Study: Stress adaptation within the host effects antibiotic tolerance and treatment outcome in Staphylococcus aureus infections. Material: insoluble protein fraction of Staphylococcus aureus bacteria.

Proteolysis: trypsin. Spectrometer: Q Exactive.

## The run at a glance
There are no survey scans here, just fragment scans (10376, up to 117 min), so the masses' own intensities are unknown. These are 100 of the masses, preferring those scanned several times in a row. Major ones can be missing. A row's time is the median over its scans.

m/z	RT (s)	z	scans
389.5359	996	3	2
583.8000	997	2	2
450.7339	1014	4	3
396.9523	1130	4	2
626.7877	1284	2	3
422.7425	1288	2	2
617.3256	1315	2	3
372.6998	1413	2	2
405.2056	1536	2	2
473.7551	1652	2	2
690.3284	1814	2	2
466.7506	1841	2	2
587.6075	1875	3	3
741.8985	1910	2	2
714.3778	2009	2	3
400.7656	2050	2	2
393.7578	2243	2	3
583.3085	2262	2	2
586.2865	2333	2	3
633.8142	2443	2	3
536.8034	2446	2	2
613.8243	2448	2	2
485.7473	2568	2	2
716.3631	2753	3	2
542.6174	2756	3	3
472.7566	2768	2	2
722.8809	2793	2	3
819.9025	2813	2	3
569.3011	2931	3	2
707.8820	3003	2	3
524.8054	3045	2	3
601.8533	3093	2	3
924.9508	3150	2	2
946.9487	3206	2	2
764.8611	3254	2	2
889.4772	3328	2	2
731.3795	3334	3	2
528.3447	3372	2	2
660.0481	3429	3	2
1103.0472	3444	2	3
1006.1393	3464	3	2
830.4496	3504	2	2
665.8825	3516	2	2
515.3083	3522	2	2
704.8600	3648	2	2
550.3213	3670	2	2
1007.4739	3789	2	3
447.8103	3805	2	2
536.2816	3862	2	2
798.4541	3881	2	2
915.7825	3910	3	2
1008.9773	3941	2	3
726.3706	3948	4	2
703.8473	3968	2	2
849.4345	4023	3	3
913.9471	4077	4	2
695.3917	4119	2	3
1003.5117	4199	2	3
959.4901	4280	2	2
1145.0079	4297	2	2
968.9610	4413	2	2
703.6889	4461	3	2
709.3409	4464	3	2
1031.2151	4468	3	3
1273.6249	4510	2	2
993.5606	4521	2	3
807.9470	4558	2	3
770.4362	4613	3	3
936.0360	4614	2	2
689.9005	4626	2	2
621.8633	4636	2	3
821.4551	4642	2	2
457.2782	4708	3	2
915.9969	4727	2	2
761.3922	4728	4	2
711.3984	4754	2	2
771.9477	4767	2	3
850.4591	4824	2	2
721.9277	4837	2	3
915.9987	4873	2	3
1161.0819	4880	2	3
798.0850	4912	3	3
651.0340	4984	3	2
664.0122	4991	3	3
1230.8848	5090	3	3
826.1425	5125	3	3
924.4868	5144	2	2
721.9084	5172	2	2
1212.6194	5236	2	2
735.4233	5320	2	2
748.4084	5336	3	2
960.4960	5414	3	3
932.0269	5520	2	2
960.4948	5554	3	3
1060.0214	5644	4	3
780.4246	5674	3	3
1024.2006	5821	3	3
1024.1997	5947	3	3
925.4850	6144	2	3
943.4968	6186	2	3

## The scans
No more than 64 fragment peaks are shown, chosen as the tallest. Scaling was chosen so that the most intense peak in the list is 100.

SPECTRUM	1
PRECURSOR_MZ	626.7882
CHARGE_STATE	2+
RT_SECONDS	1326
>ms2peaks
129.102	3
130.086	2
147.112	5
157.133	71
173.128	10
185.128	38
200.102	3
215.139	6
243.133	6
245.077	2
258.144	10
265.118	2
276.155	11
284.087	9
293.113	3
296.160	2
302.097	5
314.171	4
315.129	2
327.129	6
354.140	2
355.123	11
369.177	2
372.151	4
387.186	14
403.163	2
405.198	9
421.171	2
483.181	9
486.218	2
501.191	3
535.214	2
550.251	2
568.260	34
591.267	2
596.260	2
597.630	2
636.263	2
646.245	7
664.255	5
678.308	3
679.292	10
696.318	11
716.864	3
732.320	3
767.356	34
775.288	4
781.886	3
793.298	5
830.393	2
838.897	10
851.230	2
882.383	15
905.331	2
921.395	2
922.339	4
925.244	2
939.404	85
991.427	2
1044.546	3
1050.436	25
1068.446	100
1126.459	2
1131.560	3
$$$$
Top candidate: ALEGDAQYEEK
Reliability: 0.99
From: Elongation factor Tu (tuf, P64028)
Peak labels: 129.102 = y1-H2O, 130.086 = y1-NH3, 147.112 = y1, 157.133 = a2, 185.128 = b2, 200.102 = internal AQ, 215.139 = internal LE-CO, 243.133 = internal LE, 258.144 = y2-H2O, 265.118 = internal YE-CO, 276.155 = y2, 284.087 = internal EGD-H2O, 293.113 = internal YE, 296.160 = b3-H2O, 302.097 = internal EGD, 314.171 = b3, 315.129 = internal DAQ, 372.151 = internal GDAQ, 387.186 = y3-H2O, 403.163 = internal QYE-H2O, 405.198 = y3, 421.171 = internal QYE, 486.218 = b5, 550.251 = y4-H2O, 568.260 = y4, 591.267 = y10 2+, 678.308 = y5-H2O, 679.292 = y5-NH3, 696.318 = y5, 767.356 = y6, 882.383 = y7, 921.395 = y8-H2O, 939.404 = y8, 1050.436 = y9-H2O, 1068.446 = y9

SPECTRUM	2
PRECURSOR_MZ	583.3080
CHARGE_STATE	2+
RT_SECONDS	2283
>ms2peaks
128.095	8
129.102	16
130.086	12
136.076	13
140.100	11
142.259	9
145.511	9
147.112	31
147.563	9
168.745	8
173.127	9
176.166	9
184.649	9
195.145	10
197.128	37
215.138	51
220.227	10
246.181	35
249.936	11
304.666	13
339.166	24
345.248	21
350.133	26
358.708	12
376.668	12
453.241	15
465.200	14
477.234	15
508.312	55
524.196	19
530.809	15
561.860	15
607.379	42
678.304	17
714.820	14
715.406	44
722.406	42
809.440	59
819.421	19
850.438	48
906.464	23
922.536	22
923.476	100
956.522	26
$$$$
Top candidate: ELNSDVYVVK
Reliability: 0.99
From: Succinate--CoA ligase [ADP-forming] subunit beta (sucC, P66871)
Peak labels: 129.102 = y1-H2O, 130.086 = y1-NH3, 136.076 = immonium Y, 147.112 = y1, 215.138 = a2, 246.181 = y2, 339.166 = b3-H2O, 345.248 = y3, 453.241 = y8-H2O 2+, 465.200 = internal SDVY, 477.234 = internal DVYV, 508.312 = y4, 607.379 = y5, 722.406 = y6, 809.440 = y7, 923.476 = y8

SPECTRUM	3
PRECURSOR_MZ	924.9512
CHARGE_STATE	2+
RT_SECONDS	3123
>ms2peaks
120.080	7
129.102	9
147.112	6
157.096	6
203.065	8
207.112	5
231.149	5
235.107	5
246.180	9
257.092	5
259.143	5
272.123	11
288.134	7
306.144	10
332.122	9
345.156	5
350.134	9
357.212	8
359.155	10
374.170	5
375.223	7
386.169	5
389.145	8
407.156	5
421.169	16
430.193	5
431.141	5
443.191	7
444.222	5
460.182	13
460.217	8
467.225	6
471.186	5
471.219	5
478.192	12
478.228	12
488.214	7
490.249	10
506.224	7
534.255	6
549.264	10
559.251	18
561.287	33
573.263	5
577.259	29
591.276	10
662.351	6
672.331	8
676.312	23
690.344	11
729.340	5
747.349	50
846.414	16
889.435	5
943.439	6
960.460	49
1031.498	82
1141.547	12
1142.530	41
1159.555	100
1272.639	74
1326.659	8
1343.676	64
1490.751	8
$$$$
Top candidate: GVDSFAIQANVADADEVK
Reliability: 0.99
From: 3-oxoacyl-[acyl-carrier-protein] reductase FabG (fabG, P0A0H9)
Peak labels: 120.080 = immonium F, 129.102 = a2, 147.112 = y1, 157.096 = b2, 203.065 = internal DS, 207.112 = internal SF-CO, 235.107 = internal SF, 246.180 = y2, 272.123 = b3, 288.134 = internal SFA-H2O, 306.144 = internal SFA, 332.122 = internal DSF-H2O, 350.134 = internal DSF, 357.212 = y3-H2O, 359.155 = b4, 375.223 = y3, 421.169 = internal DSFA, 431.141 = internal DADE, 478.228 = a5, 488.214 = b5-H2O, 490.249 = y4, 506.224 = b5, 549.264 = a6, 559.251 = b6-H2O, 561.287 = y5, 577.259 = b6, 662.351 = a7, 676.312 = y6, 690.344 = b7, 729.340 = y7-H2O, 747.349 = y7, 846.414 = y8, 889.435 = b9, 943.439 = y9-NH3, 960.460 = y9, 1031.498 = y10, 1141.547 = y11-H2O, 1142.530 = y11-NH3, 1159.555 = y11, 1272.639 = y12, 1326.659 = y13-NH3, 1343.676 = y13, 1490.751 = y14

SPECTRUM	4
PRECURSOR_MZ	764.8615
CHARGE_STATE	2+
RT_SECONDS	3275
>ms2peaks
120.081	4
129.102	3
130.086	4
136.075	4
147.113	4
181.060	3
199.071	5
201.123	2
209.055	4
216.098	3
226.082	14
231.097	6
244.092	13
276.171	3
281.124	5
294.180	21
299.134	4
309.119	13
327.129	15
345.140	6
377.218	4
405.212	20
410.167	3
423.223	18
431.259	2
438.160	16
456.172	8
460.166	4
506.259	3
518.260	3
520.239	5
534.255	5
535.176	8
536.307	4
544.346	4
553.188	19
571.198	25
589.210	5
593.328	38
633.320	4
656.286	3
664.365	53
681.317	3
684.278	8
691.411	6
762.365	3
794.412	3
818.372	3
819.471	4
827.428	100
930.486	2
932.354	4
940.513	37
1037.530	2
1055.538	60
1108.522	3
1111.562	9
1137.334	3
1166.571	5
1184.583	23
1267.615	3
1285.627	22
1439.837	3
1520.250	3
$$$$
Top candidate: ENTEDIYAGIEFK
Reliability: 0.99
From: Isocitrate dehydrogenase [NADP] (icd, P65099)
Peak labels: 120.081 = immonium F, 129.102 = y1-H2O, 130.086 = y1-NH3, 136.075 = immonium Y, 147.113 = y1, 216.098 = a2, 226.082 = b2-H2O, 231.097 = internal TE, 244.092 = b2, 276.171 = y2-H2O, 294.180 = y2, 327.129 = b3-H2O, 345.140 = b3, 405.212 = y3-H2O, 423.223 = y3, 456.172 = b4-H2O, 460.166 = internal NTED, 536.307 = y4, 571.198 = b5-H2O, 589.210 = b5, 593.328 = y5, 664.365 = y6, 684.278 = b6-H2O, 827.428 = y7, 940.513 = y8, 1037.530 = y9-H2O, 1055.538 = y9, 1166.571 = y10-H2O, 1184.583 = y10, 1267.615 = y11-H2O, 1285.627 = y11

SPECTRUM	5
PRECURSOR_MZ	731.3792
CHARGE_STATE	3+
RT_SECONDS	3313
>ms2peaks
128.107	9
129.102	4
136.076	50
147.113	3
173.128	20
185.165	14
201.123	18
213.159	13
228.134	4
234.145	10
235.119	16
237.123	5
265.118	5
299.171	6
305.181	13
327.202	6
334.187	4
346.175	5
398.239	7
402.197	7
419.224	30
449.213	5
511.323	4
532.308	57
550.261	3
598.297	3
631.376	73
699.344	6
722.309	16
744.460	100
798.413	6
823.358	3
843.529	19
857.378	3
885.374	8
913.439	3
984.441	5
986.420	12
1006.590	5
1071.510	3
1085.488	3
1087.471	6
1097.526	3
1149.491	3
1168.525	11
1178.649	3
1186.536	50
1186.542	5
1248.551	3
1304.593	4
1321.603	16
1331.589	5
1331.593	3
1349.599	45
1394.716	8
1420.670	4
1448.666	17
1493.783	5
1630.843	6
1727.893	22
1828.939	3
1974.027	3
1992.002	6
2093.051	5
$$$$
Top candidate: VTYTPHVDTGDYVIVINASK
Reliability: 0.99
From: Large ribosomal subunit protein uL13 (rplM, Q99S51)
Peak labels: 129.102 = y1-H2O, 136.076 = immonium Y, 147.113 = y1, 173.128 = a2, 185.165 = internal VI-CO, 201.123 = b2, 213.159 = internal VI, 228.134 = internal IN, 234.145 = y2, 235.119 = internal PH, 237.123 = internal TY-CO, 265.118 = internal TY, 299.171 = internal INA, 305.181 = y3, 327.202 = internal VIN, 334.187 = internal PHV, 346.175 = b3-H2O, 398.239 = internal VINA, 402.197 = y4-NH3, 419.224 = y4, 449.213 = internal PHVD, 532.308 = y5, 550.261 = internal PHVDT, 631.376 = y6, 699.344 = b6, 744.460 = y7, 798.413 = b7, 843.529 = y8, 913.439 = b8, 1006.590 = y9, 1071.510 = b10, 1168.525 = b11-H2O, 1178.649 = y11, 1186.536 = b11, 1321.603 = a12, 1331.589 = b12-H2O, 1349.599 = b12, 1394.716 = y13, 1420.670 = a13, 1448.666 = b13, 1493.783 = y14, 1630.843 = y15, 1727.893 = y16, 1828.939 = y17, 1992.002 = y18, 2093.051 = y19

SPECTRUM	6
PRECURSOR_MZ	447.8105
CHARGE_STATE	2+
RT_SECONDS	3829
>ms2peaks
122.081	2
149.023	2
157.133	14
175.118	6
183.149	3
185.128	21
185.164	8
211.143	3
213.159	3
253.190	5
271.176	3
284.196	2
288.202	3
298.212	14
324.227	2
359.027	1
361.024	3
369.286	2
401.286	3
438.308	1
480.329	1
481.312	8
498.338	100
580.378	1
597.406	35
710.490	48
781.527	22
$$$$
Top candidate: LAIVPILR
Reliability: 0.99
From: Uracil phosphoribosyltransferase (upp, P67395)
Peak labels: 157.133 = a2, 175.118 = y1, 183.149 = internal PI-CO, 185.128 = b2, 185.164 = internal IV-CO, 211.143 = internal PI, 213.159 = internal IV, 271.176 = y2-NH3, 284.196 = internal AIV, 288.202 = y2, 298.212 = b3, 324.227 = internal PIL, 401.286 = y3, 480.329 = y4-H2O, 481.312 = y4-NH3, 498.338 = y4, 580.378 = y5-NH3, 597.406 = y5, 710.490 = y6, 781.527 = y7

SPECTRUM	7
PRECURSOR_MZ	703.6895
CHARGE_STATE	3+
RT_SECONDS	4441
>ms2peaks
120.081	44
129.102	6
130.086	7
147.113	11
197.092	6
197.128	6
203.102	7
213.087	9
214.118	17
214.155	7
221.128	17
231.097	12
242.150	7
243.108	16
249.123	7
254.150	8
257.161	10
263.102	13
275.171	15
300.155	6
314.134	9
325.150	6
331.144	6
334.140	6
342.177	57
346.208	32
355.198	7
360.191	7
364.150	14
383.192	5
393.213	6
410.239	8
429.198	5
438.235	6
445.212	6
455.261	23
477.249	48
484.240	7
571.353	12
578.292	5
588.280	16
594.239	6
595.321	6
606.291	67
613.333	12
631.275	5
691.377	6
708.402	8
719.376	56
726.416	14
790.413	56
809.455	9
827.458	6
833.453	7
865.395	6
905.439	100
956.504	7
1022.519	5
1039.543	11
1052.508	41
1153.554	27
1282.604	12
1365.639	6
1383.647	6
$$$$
Top candidate: VNQIGTLTETFDAIEMAQK
Reliability: 0.99
From: Enolase (eno, O69174)
Peak labels: 120.081 = immonium F, 129.102 = y1-H2O, 130.086 = y1-NH3, 147.113 = y1, 197.092 = b2-NH3, 203.102 = internal TE-CO, 213.087 = internal TE-H2O, 214.118 = b2, 214.155 = internal QI-CO, 221.128 = internal TF-CO, 231.097 = internal TE, 242.150 = internal QI, 243.108 = internal NQ, 249.123 = internal TF, 257.161 = y2-H2O, 263.102 = internal FD, 275.171 = y2, 300.155 = internal DAI, 325.150 = b3-NH3, 331.144 = internal MAQ, 334.140 = internal FDA, 342.177 = b3, 346.208 = y3, 360.191 = y6 2+, 364.150 = internal TFD, 429.198 = internal DAIE, 438.235 = b4-NH3, 445.212 = internal AIEM, 455.261 = b4, 477.249 = y4, 588.280 = y5-H2O, 595.321 = b6-H2O, 606.291 = y5, 613.333 = b6, 708.402 = b7-H2O, 719.376 = y6, 726.416 = b7, 790.413 = y7, 809.455 = b8-H2O, 827.458 = b8, 905.439 = y8, 956.504 = b9, 1039.543 = b10-H2O, 1052.508 = y9, 1153.554 = y10, 1282.604 = y11, 1365.639 = y12-H2O, 1383.647 = y12

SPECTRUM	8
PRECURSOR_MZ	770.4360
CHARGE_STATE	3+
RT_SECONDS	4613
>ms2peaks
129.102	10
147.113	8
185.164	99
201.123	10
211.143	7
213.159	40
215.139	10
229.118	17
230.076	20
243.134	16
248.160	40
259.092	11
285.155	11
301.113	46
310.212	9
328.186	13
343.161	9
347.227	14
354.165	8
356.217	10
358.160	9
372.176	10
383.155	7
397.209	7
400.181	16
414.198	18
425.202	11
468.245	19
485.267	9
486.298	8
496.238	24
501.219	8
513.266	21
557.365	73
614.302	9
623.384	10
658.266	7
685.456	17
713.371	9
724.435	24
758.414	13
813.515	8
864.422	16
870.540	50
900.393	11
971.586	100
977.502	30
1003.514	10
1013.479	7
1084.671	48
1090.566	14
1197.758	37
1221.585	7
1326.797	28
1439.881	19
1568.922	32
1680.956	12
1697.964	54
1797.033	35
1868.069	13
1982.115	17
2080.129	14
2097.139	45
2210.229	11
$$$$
Top candidate: VLDNAVEELELITGQKPLVTK
Reliability: 0.99
From: Large ribosomal subunit protein uL5 (rplE, Q99S33)
Peak labels: 129.102 = y1-H2O, 147.113 = y1, 185.164 = a2, 201.123 = internal VT, 211.143 = internal PL, 213.159 = b2, 215.139 = internal IT, 229.118 = internal LD, 230.076 = internal DN, 243.134 = internal EL, 248.160 = y2, 259.092 = internal EE, 285.155 = internal NAV, 301.113 = internal DNA, 310.212 = internal PLV, 328.186 = b3, 343.161 = internal LDN, 347.227 = y3, 354.165 = internal EEL-H2O, 356.217 = internal LEL, 358.160 = internal VEE, 372.176 = internal EEL, 400.181 = internal DNAV, 414.198 = internal LDNA, 425.202 = b4-NH3, 486.298 = y9 2+, 496.238 = b5-NH3, 501.219 = internal EELE, 513.266 = b5, 557.365 = y5, 685.456 = y6, 813.515 = y7, 870.540 = y8, 971.586 = y9, 1084.671 = y10, 1197.758 = y11, 1326.797 = y12, 1439.881 = y13, 1568.922 = y14, 1697.964 = y15, 1797.033 = y16, 1868.069 = y17, 1982.115 = y18, 2080.129 = y19-NH3, 2097.139 = y19, 2210.229 = y20

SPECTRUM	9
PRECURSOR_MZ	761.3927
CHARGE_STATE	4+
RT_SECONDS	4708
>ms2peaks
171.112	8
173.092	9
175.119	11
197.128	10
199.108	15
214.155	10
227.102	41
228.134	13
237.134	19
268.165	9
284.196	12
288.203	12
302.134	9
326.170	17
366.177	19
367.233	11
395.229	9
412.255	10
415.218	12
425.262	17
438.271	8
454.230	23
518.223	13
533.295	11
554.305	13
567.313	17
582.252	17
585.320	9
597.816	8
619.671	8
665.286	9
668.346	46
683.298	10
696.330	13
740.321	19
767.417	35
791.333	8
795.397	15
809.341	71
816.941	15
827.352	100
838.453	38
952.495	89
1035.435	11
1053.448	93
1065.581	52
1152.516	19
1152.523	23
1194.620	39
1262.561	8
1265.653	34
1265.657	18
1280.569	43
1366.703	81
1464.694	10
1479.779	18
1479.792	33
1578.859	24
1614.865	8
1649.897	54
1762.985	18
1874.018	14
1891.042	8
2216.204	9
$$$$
Top candidate: VHETDTGSPEVQIAVLTAEINAVNEHLR
Reliability: 0.98
From: Small ribosomal subunit protein uS15 (rpsO, Q99UJ9)
Peak labels: 171.112 = internal AV, 173.092 = internal TA, 175.119 = y1, 199.108 = internal PE-CO, 227.102 = internal PE, 228.134 = internal VQ, 237.134 = b2, 284.196 = internal IAV, 288.203 = y2, 302.134 = internal TAE, 326.170 = internal PEV, 366.177 = b3, 412.255 = internal VQIA, 415.218 = internal LTAE, 425.262 = y3, 454.230 = internal PEVQ, 518.223 = b10-H2O 2+, 533.295 = y9 2+, 554.305 = y4, 567.313 = internal PEVQI, 582.252 = b5, 597.816 = y10 2+, 665.286 = b6-H2O, 668.346 = y5, 683.298 = b6, 740.321 = b7, 767.417 = y6, 809.341 = b8-H2O, 816.941 = y15-NH3 2+, 827.352 = b8, 838.453 = y7, 952.495 = y8, 1035.435 = b10-H2O, 1053.448 = b10, 1065.581 = y9, 1152.516 = b11, 1194.620 = y10, 1262.561 = b12-H2O, 1265.657 = y11, 1280.569 = b12, 1366.703 = y12, 1464.694 = b14, 1479.792 = y13, 1578.859 = y14, 1649.897 = y15, 1762.985 = y16, 1874.018 = y17-NH3, 1891.042 = y17, 2216.204 = y20

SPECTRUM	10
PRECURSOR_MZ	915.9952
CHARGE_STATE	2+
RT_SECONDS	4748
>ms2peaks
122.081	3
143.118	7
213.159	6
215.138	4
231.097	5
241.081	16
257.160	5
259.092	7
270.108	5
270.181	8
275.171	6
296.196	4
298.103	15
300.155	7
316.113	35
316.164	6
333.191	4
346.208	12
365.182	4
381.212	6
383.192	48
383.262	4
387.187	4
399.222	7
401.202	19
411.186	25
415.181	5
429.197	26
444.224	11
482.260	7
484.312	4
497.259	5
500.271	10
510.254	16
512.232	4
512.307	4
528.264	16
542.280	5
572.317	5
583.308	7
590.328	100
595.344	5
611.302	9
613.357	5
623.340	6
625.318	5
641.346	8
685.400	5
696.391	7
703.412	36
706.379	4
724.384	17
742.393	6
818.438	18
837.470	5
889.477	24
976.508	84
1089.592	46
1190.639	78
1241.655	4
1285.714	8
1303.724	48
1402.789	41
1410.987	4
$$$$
Top candidate: EEGIVLTISADLPFAQK
Reliability: 0.99
From: Thiol peroxidase (tpx, X5E3L6)
Peak labels: 213.159 = internal IV, 215.138 = internal LT, 231.097 = a2, 241.081 = b2-H2O, 257.160 = y2-H2O, 259.092 = b2, 270.181 = internal GIV, 275.171 = y2, 298.103 = b3-H2O, 300.155 = internal EGI, 316.113 = b3, 316.164 = internal PFA, 346.208 = y3, 383.262 = internal GIVL, 387.187 = internal ISAD, 399.222 = internal EGIV, 401.202 = a4, 411.186 = b4-H2O, 429.197 = b4, 444.224 = internal PFAQ, 500.271 = a5, 510.254 = b5-H2O, 528.264 = b5, 590.328 = y5, 613.357 = a6, 623.340 = b6-H2O, 641.346 = b6, 703.412 = y6, 724.384 = b7-H2O, 742.393 = b7, 818.438 = y7, 837.470 = b8-H2O, 889.477 = y8, 976.508 = y9, 1089.592 = y10, 1190.639 = y11, 1241.655 = b12, 1285.714 = y12-H2O, 1303.724 = y12, 1402.789 = y13

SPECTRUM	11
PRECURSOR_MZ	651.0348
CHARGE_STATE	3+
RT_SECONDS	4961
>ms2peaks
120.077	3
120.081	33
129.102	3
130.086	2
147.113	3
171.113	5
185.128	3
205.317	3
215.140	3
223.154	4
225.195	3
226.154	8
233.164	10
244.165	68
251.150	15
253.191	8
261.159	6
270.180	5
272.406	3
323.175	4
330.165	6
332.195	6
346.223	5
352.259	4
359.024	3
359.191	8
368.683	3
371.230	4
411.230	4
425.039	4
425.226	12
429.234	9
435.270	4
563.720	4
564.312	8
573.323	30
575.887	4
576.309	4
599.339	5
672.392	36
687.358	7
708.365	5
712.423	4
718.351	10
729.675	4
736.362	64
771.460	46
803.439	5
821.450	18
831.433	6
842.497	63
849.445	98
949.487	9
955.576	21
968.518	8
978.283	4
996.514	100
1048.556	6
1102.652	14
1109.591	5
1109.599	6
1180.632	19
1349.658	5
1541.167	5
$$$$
Top candidate: HLLAEDGIFIAVVTLDPK
Reliability: 0.99
From: Ribonuclease J 2 (rnj2, Q99UJ7)
Peak labels: 120.081 = immonium F, 129.102 = y1-H2O, 130.086 = y1-NH3, 147.113 = y1, 171.113 = internal GI, 185.128 = internal LA, 215.140 = internal TL, 223.154 = a2, 226.154 = y2-H2O, 233.164 = internal IF-CO, 244.165 = y2, 251.150 = b2, 261.159 = internal IF, 270.180 = internal AVV, 330.165 = internal TLD, 332.195 = internal FIA, 346.223 = b3-H2O, 359.191 = y3, 368.683 = b7 2+, 371.230 = internal AVVT, 425.226 = b8 2+, 429.234 = internal VTLD, 435.270 = b4, 564.312 = b5, 573.323 = y5, 672.392 = y6, 708.365 = a7, 718.351 = b7-H2O, 736.362 = b7, 771.460 = y7, 821.450 = a8, 831.433 = b8-H2O, 842.497 = y8, 849.445 = b8, 955.576 = y9, 968.518 = a9, 996.514 = b9, 1102.652 = y10, 1109.599 = b10, 1180.632 = b11

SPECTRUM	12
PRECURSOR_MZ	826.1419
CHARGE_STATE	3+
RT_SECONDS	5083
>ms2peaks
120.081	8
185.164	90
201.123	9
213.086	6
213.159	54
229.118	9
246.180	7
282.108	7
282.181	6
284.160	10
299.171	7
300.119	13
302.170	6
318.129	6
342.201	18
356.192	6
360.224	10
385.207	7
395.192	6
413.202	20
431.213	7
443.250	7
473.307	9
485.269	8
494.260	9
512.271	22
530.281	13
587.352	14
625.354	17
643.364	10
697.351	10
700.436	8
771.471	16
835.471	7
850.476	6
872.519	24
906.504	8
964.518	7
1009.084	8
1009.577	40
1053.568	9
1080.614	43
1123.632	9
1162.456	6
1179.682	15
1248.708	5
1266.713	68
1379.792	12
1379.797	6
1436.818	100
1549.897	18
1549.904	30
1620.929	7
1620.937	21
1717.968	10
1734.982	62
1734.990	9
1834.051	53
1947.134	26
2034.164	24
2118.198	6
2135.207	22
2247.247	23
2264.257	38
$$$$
Top candidate: LVETSLVNAIGISVAHTALNLNVK
Reliability: 0.99
From: Pyruvate kinase (pyk, Q99TG5)
Peak labels: 185.164 = a2, 201.123 = internal SL, 213.159 = b2, 229.118 = internal VE, 246.180 = y2, 284.160 = internal TSL-H2O, 299.171 = internal NAI, 300.119 = internal ETS-H2O, 302.170 = internal TSL, 318.129 = internal ETS, 342.201 = b3, 356.192 = internal NAIG, 360.224 = y3, 431.213 = internal ETSL, 443.250 = b4, 473.307 = y4, 512.271 = b5-H2O, 530.281 = b5, 587.352 = y5, 625.354 = b6-H2O, 643.364 = b6, 700.436 = y6, 771.471 = y7, 872.519 = y8, 1009.577 = y9, 1080.614 = y10, 1123.632 = y22-H2O 2+, 1179.682 = y11, 1248.708 = y12-H2O, 1266.713 = y12, 1379.797 = y13, 1436.818 = y14, 1549.904 = y15, 1620.937 = y16, 1717.968 = y17-NH3, 1734.990 = y17, 1834.051 = y18, 1947.134 = y19, 2034.164 = y20, 2118.198 = y21-NH3, 2135.207 = y21, 2247.247 = y22-NH3, 2264.257 = y22
Probable second peptide in the scan: IMSDNEEDIDIFFASNQVLFK [z=3] - 835.471 = y7, 906.504 = y8, 1053.568 = y9, 1162.456 = b10

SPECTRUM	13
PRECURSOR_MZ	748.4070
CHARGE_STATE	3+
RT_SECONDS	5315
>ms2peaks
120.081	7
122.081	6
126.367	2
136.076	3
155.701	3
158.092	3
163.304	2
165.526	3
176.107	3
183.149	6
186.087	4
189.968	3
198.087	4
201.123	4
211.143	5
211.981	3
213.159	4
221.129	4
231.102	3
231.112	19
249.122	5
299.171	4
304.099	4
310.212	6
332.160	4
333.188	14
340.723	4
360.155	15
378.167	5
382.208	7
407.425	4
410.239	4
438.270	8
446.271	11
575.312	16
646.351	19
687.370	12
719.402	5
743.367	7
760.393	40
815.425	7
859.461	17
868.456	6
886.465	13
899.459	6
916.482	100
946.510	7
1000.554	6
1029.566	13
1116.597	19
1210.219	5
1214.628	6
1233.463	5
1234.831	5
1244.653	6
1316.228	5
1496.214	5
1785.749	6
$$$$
Top candidate: FTEPIVQALQSLGVNAELTGR
Reliability: 0.99
From: Lipoate--protein ligase 1 (SAV1028, A0A0H3JR16)
Peak labels: 120.081 = immonium F, 158.092 = y1-NH3, 183.149 = internal PI-CO, 186.087 = internal NA, 201.123 = internal SL, 211.143 = internal PI, 213.159 = internal IV, 221.129 = a2, 231.112 = b2-H2O, 249.122 = b2, 299.171 = internal VQA, 310.212 = internal PIV, 333.188 = y3, 360.155 = b3-H2O, 378.167 = b3, 438.270 = internal PIVQ, 446.271 = y4, 575.312 = y5, 646.351 = y6, 687.370 = b6, 743.367 = y7-NH3, 760.393 = y7, 815.425 = b7, 859.461 = y8, 868.456 = b8-H2O, 886.465 = b8, 899.459 = y9-NH3, 916.482 = y9, 1029.566 = y10, 1116.597 = y11, 1214.628 = b11, 1244.653 = y12

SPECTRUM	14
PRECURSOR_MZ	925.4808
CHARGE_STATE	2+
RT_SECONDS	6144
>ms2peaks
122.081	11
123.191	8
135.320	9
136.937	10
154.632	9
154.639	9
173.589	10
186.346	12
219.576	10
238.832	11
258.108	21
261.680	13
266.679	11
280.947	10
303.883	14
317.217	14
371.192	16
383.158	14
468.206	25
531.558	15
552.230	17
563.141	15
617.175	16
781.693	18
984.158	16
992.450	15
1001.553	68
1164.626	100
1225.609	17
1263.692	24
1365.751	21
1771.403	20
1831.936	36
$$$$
Top candidate: QEIDTVYSGDIAAAVGLK
Reliability: 0.90
From: Elongation factor G (fusA, P68790)
Peak labels: 258.108 = b2, 317.217 = y3, 371.192 = b3, 468.206 = b4-H2O, 1001.553 = y11, 1164.626 = y12, 1263.692 = y13

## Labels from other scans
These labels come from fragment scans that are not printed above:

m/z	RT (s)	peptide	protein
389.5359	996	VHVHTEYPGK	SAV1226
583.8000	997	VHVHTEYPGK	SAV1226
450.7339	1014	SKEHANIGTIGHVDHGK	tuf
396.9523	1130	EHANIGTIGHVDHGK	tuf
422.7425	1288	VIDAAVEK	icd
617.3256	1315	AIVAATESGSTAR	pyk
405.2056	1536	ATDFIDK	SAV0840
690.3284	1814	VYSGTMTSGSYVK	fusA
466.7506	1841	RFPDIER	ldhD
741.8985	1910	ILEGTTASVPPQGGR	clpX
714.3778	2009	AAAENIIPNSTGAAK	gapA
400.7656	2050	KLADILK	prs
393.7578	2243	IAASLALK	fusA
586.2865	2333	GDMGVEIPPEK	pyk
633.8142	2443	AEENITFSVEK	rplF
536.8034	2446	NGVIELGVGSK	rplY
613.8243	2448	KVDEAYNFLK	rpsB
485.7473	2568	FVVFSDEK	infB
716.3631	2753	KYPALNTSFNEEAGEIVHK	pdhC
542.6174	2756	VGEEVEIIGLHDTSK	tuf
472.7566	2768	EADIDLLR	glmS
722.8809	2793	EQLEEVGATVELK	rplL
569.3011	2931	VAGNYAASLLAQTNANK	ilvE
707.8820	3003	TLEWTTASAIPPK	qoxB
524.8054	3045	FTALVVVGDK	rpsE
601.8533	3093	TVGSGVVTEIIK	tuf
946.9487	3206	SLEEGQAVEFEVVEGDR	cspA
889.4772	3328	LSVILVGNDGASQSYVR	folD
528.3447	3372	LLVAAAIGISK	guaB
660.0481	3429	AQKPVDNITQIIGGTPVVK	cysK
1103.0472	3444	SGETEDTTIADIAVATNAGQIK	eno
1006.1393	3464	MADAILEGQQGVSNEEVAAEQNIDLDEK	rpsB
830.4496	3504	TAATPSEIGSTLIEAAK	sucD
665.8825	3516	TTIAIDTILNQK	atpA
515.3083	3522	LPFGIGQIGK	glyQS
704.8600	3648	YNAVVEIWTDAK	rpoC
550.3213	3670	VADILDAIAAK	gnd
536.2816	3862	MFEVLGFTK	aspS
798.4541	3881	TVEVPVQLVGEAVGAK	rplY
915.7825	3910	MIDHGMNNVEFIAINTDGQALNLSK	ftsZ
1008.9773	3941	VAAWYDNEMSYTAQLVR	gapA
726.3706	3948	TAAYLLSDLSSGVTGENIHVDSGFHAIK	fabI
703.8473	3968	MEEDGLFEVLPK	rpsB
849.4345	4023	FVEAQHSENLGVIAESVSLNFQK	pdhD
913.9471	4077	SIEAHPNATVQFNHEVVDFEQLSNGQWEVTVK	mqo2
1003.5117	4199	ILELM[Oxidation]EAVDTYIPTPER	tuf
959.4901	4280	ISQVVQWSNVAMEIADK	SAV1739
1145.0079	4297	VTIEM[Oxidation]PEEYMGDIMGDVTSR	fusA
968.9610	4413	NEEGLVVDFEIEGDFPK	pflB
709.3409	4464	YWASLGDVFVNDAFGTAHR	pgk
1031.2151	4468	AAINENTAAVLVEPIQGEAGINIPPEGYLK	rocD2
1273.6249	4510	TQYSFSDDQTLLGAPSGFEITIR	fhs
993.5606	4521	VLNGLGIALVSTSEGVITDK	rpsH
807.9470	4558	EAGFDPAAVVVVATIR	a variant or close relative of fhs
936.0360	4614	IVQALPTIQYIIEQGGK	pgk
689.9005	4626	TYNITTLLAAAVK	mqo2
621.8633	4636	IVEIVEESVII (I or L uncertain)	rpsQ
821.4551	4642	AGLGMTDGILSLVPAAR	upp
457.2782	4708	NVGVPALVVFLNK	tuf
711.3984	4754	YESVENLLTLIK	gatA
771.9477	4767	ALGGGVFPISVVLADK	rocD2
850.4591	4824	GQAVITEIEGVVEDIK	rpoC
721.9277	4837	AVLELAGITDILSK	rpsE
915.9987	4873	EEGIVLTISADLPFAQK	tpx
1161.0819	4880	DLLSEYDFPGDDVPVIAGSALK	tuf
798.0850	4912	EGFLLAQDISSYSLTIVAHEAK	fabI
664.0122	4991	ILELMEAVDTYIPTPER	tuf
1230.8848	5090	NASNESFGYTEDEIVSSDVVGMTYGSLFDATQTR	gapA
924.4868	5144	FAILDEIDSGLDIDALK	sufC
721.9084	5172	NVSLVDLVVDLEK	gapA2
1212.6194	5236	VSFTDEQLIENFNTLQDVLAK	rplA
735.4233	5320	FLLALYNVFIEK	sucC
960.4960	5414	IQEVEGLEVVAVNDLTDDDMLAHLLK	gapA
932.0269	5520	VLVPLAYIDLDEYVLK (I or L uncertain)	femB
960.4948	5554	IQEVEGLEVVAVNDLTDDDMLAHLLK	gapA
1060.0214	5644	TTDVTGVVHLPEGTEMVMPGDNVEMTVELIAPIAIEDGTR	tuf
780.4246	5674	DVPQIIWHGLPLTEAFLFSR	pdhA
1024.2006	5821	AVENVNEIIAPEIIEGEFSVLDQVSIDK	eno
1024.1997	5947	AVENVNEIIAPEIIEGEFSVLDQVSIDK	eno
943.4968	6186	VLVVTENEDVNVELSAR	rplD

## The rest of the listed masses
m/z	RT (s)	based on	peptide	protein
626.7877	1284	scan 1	ALEGDAQYEEK	tuf
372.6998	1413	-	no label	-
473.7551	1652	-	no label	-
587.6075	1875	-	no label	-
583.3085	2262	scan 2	ELNSDVYVVK	sucC
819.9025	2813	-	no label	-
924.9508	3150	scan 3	GVDSFAIQANVADADEVK	fabG
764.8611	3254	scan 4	ENTEDIYAGIEFK	icd
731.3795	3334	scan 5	VTYTPHVDTGDYVIVINASK	rplM
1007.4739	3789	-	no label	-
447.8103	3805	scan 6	LAIVPILR	upp
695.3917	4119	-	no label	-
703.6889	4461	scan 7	VNQIGTLTETFDAIEMAQK	eno
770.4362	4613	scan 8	VLDNAVEELELITGQKPLVTK	rplE
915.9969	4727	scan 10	EEGIVLTISADLPFAQK	tpx
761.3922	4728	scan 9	VHETDTGSPEVQIAVLTAEINAVNEHLR	rpsO
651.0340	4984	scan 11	HLLAEDGIFIAVVTLDPK	rnj2
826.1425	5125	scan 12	LVETSLVNAIGISVAHTALNLNVK	pyk
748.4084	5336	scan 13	FTEPIVQALQSLGVNAELTGR	SAV1028
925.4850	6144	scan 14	QEIDTVYSGDIAAAVGLK	fusA

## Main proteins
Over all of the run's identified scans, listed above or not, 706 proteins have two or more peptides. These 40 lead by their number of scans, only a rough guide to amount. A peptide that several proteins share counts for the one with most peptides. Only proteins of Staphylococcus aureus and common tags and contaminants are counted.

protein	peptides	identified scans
Elongation factor Tu (tuf, P64028)	25	359
Enolase (eno, O69174)	22	123
Elongation factor G (fusA, P68790)	33	105
DNA-directed RNA polymerase subunit beta' (rpoC, P60284)	68	99
Putative universal stress protein SAV1710 (SAV1710, Q99TF3)	8	96
Glyceraldehyde-3-phosphate dehydrogenase (gapA, P0A038)	16	83
Pyruvate kinase (pyk, Q99TG5)	33	73
DNA-directed RNA polymerase subunit beta (rpoB, P60278)	53	71
Bifunctional autolysin (atl, P0C5Z8)	45	60
Valine--tRNA ligase (valS, Q99TJ8)	45	56
Formate acetyltransferase (pflB, Q99WZ7)	35	56
Dihydrolipoyllysine-residue acetyltransferase component of pyruvate dehydrogenase complex (pdhC, Q59821)	17	56
Formate--tetrahydrofolate ligase (fhs, Q99TD2)	27	55
Aconitate hydratase A (acnA, P63433)	32	54
Pyruvate carboxylase (pycA, A0A0H3JRU9)	42	52
ATP-dependent Clp protease ATP-binding subunit ClpL (clpL, Q99R88)	38	51
Transketolase (tkt, P66962)	34	51
Isoleucine--tRNA ligase (ileS, P41972)	36	50
ATP synthase subunit beta (atpD, P63679)	27	49
2-oxoglutarate dehydrogenase E1 component (odhA, Q931R8)	32	48
Threonine--tRNA ligase (thrS, P67584)	28	48
Chaperone protein DnaK (dnaK, P64407)	31	47
Glutamine--fructose-6-phosphate aminotransferase [isomerizing] (glmS, P64227)	26	47
Probable malate:quinone oxidoreductase 2 (mqo2, P65424)	21	47
ATP-dependent Clp protease ATP-binding subunit ClpC (clpC, Q99W78)	34	44
Putative formate dehydrogenase SAV2309 (SAV2309, Q931G2) (or a close relative)	34	43
Inosine-5'-monophosphate dehydrogenase (guaB, P65169)	27	43
1-pyrroline-5-carboxylate dehydrogenase (rocA, P63939)	24	43
Polyribonucleotide nucleotidyltransferase (pnp, Q99UJ8)	28	42
Translation initiation factor IF-2 (infB, P65133)	28	42
Glycine--tRNA ligase (glyQS, P67034)	22	42
Carbamoyl phosphate synthase large chain (carB, P63739)	31	41
6-phosphogluconate dehydrogenase, decarboxylating (gnd, P63334)	24	41
Alanine--tRNA ligase (alaS, P67010)	31	40
Glutamine synthetase (glnA, P0A040)	18	40
Cell division protein FtsZ (ftsZ, P0A031)	16	40
Alcohol dehydrogenase (adh, Q99W07)	16	40
Acetate kinase (ackA, Q99TF2)	22	39
Ornithine aminotransferase 2 (rocD2, P60297)	19	39
Large ribosomal subunit protein uL5 (rplE, Q99S33)	12	39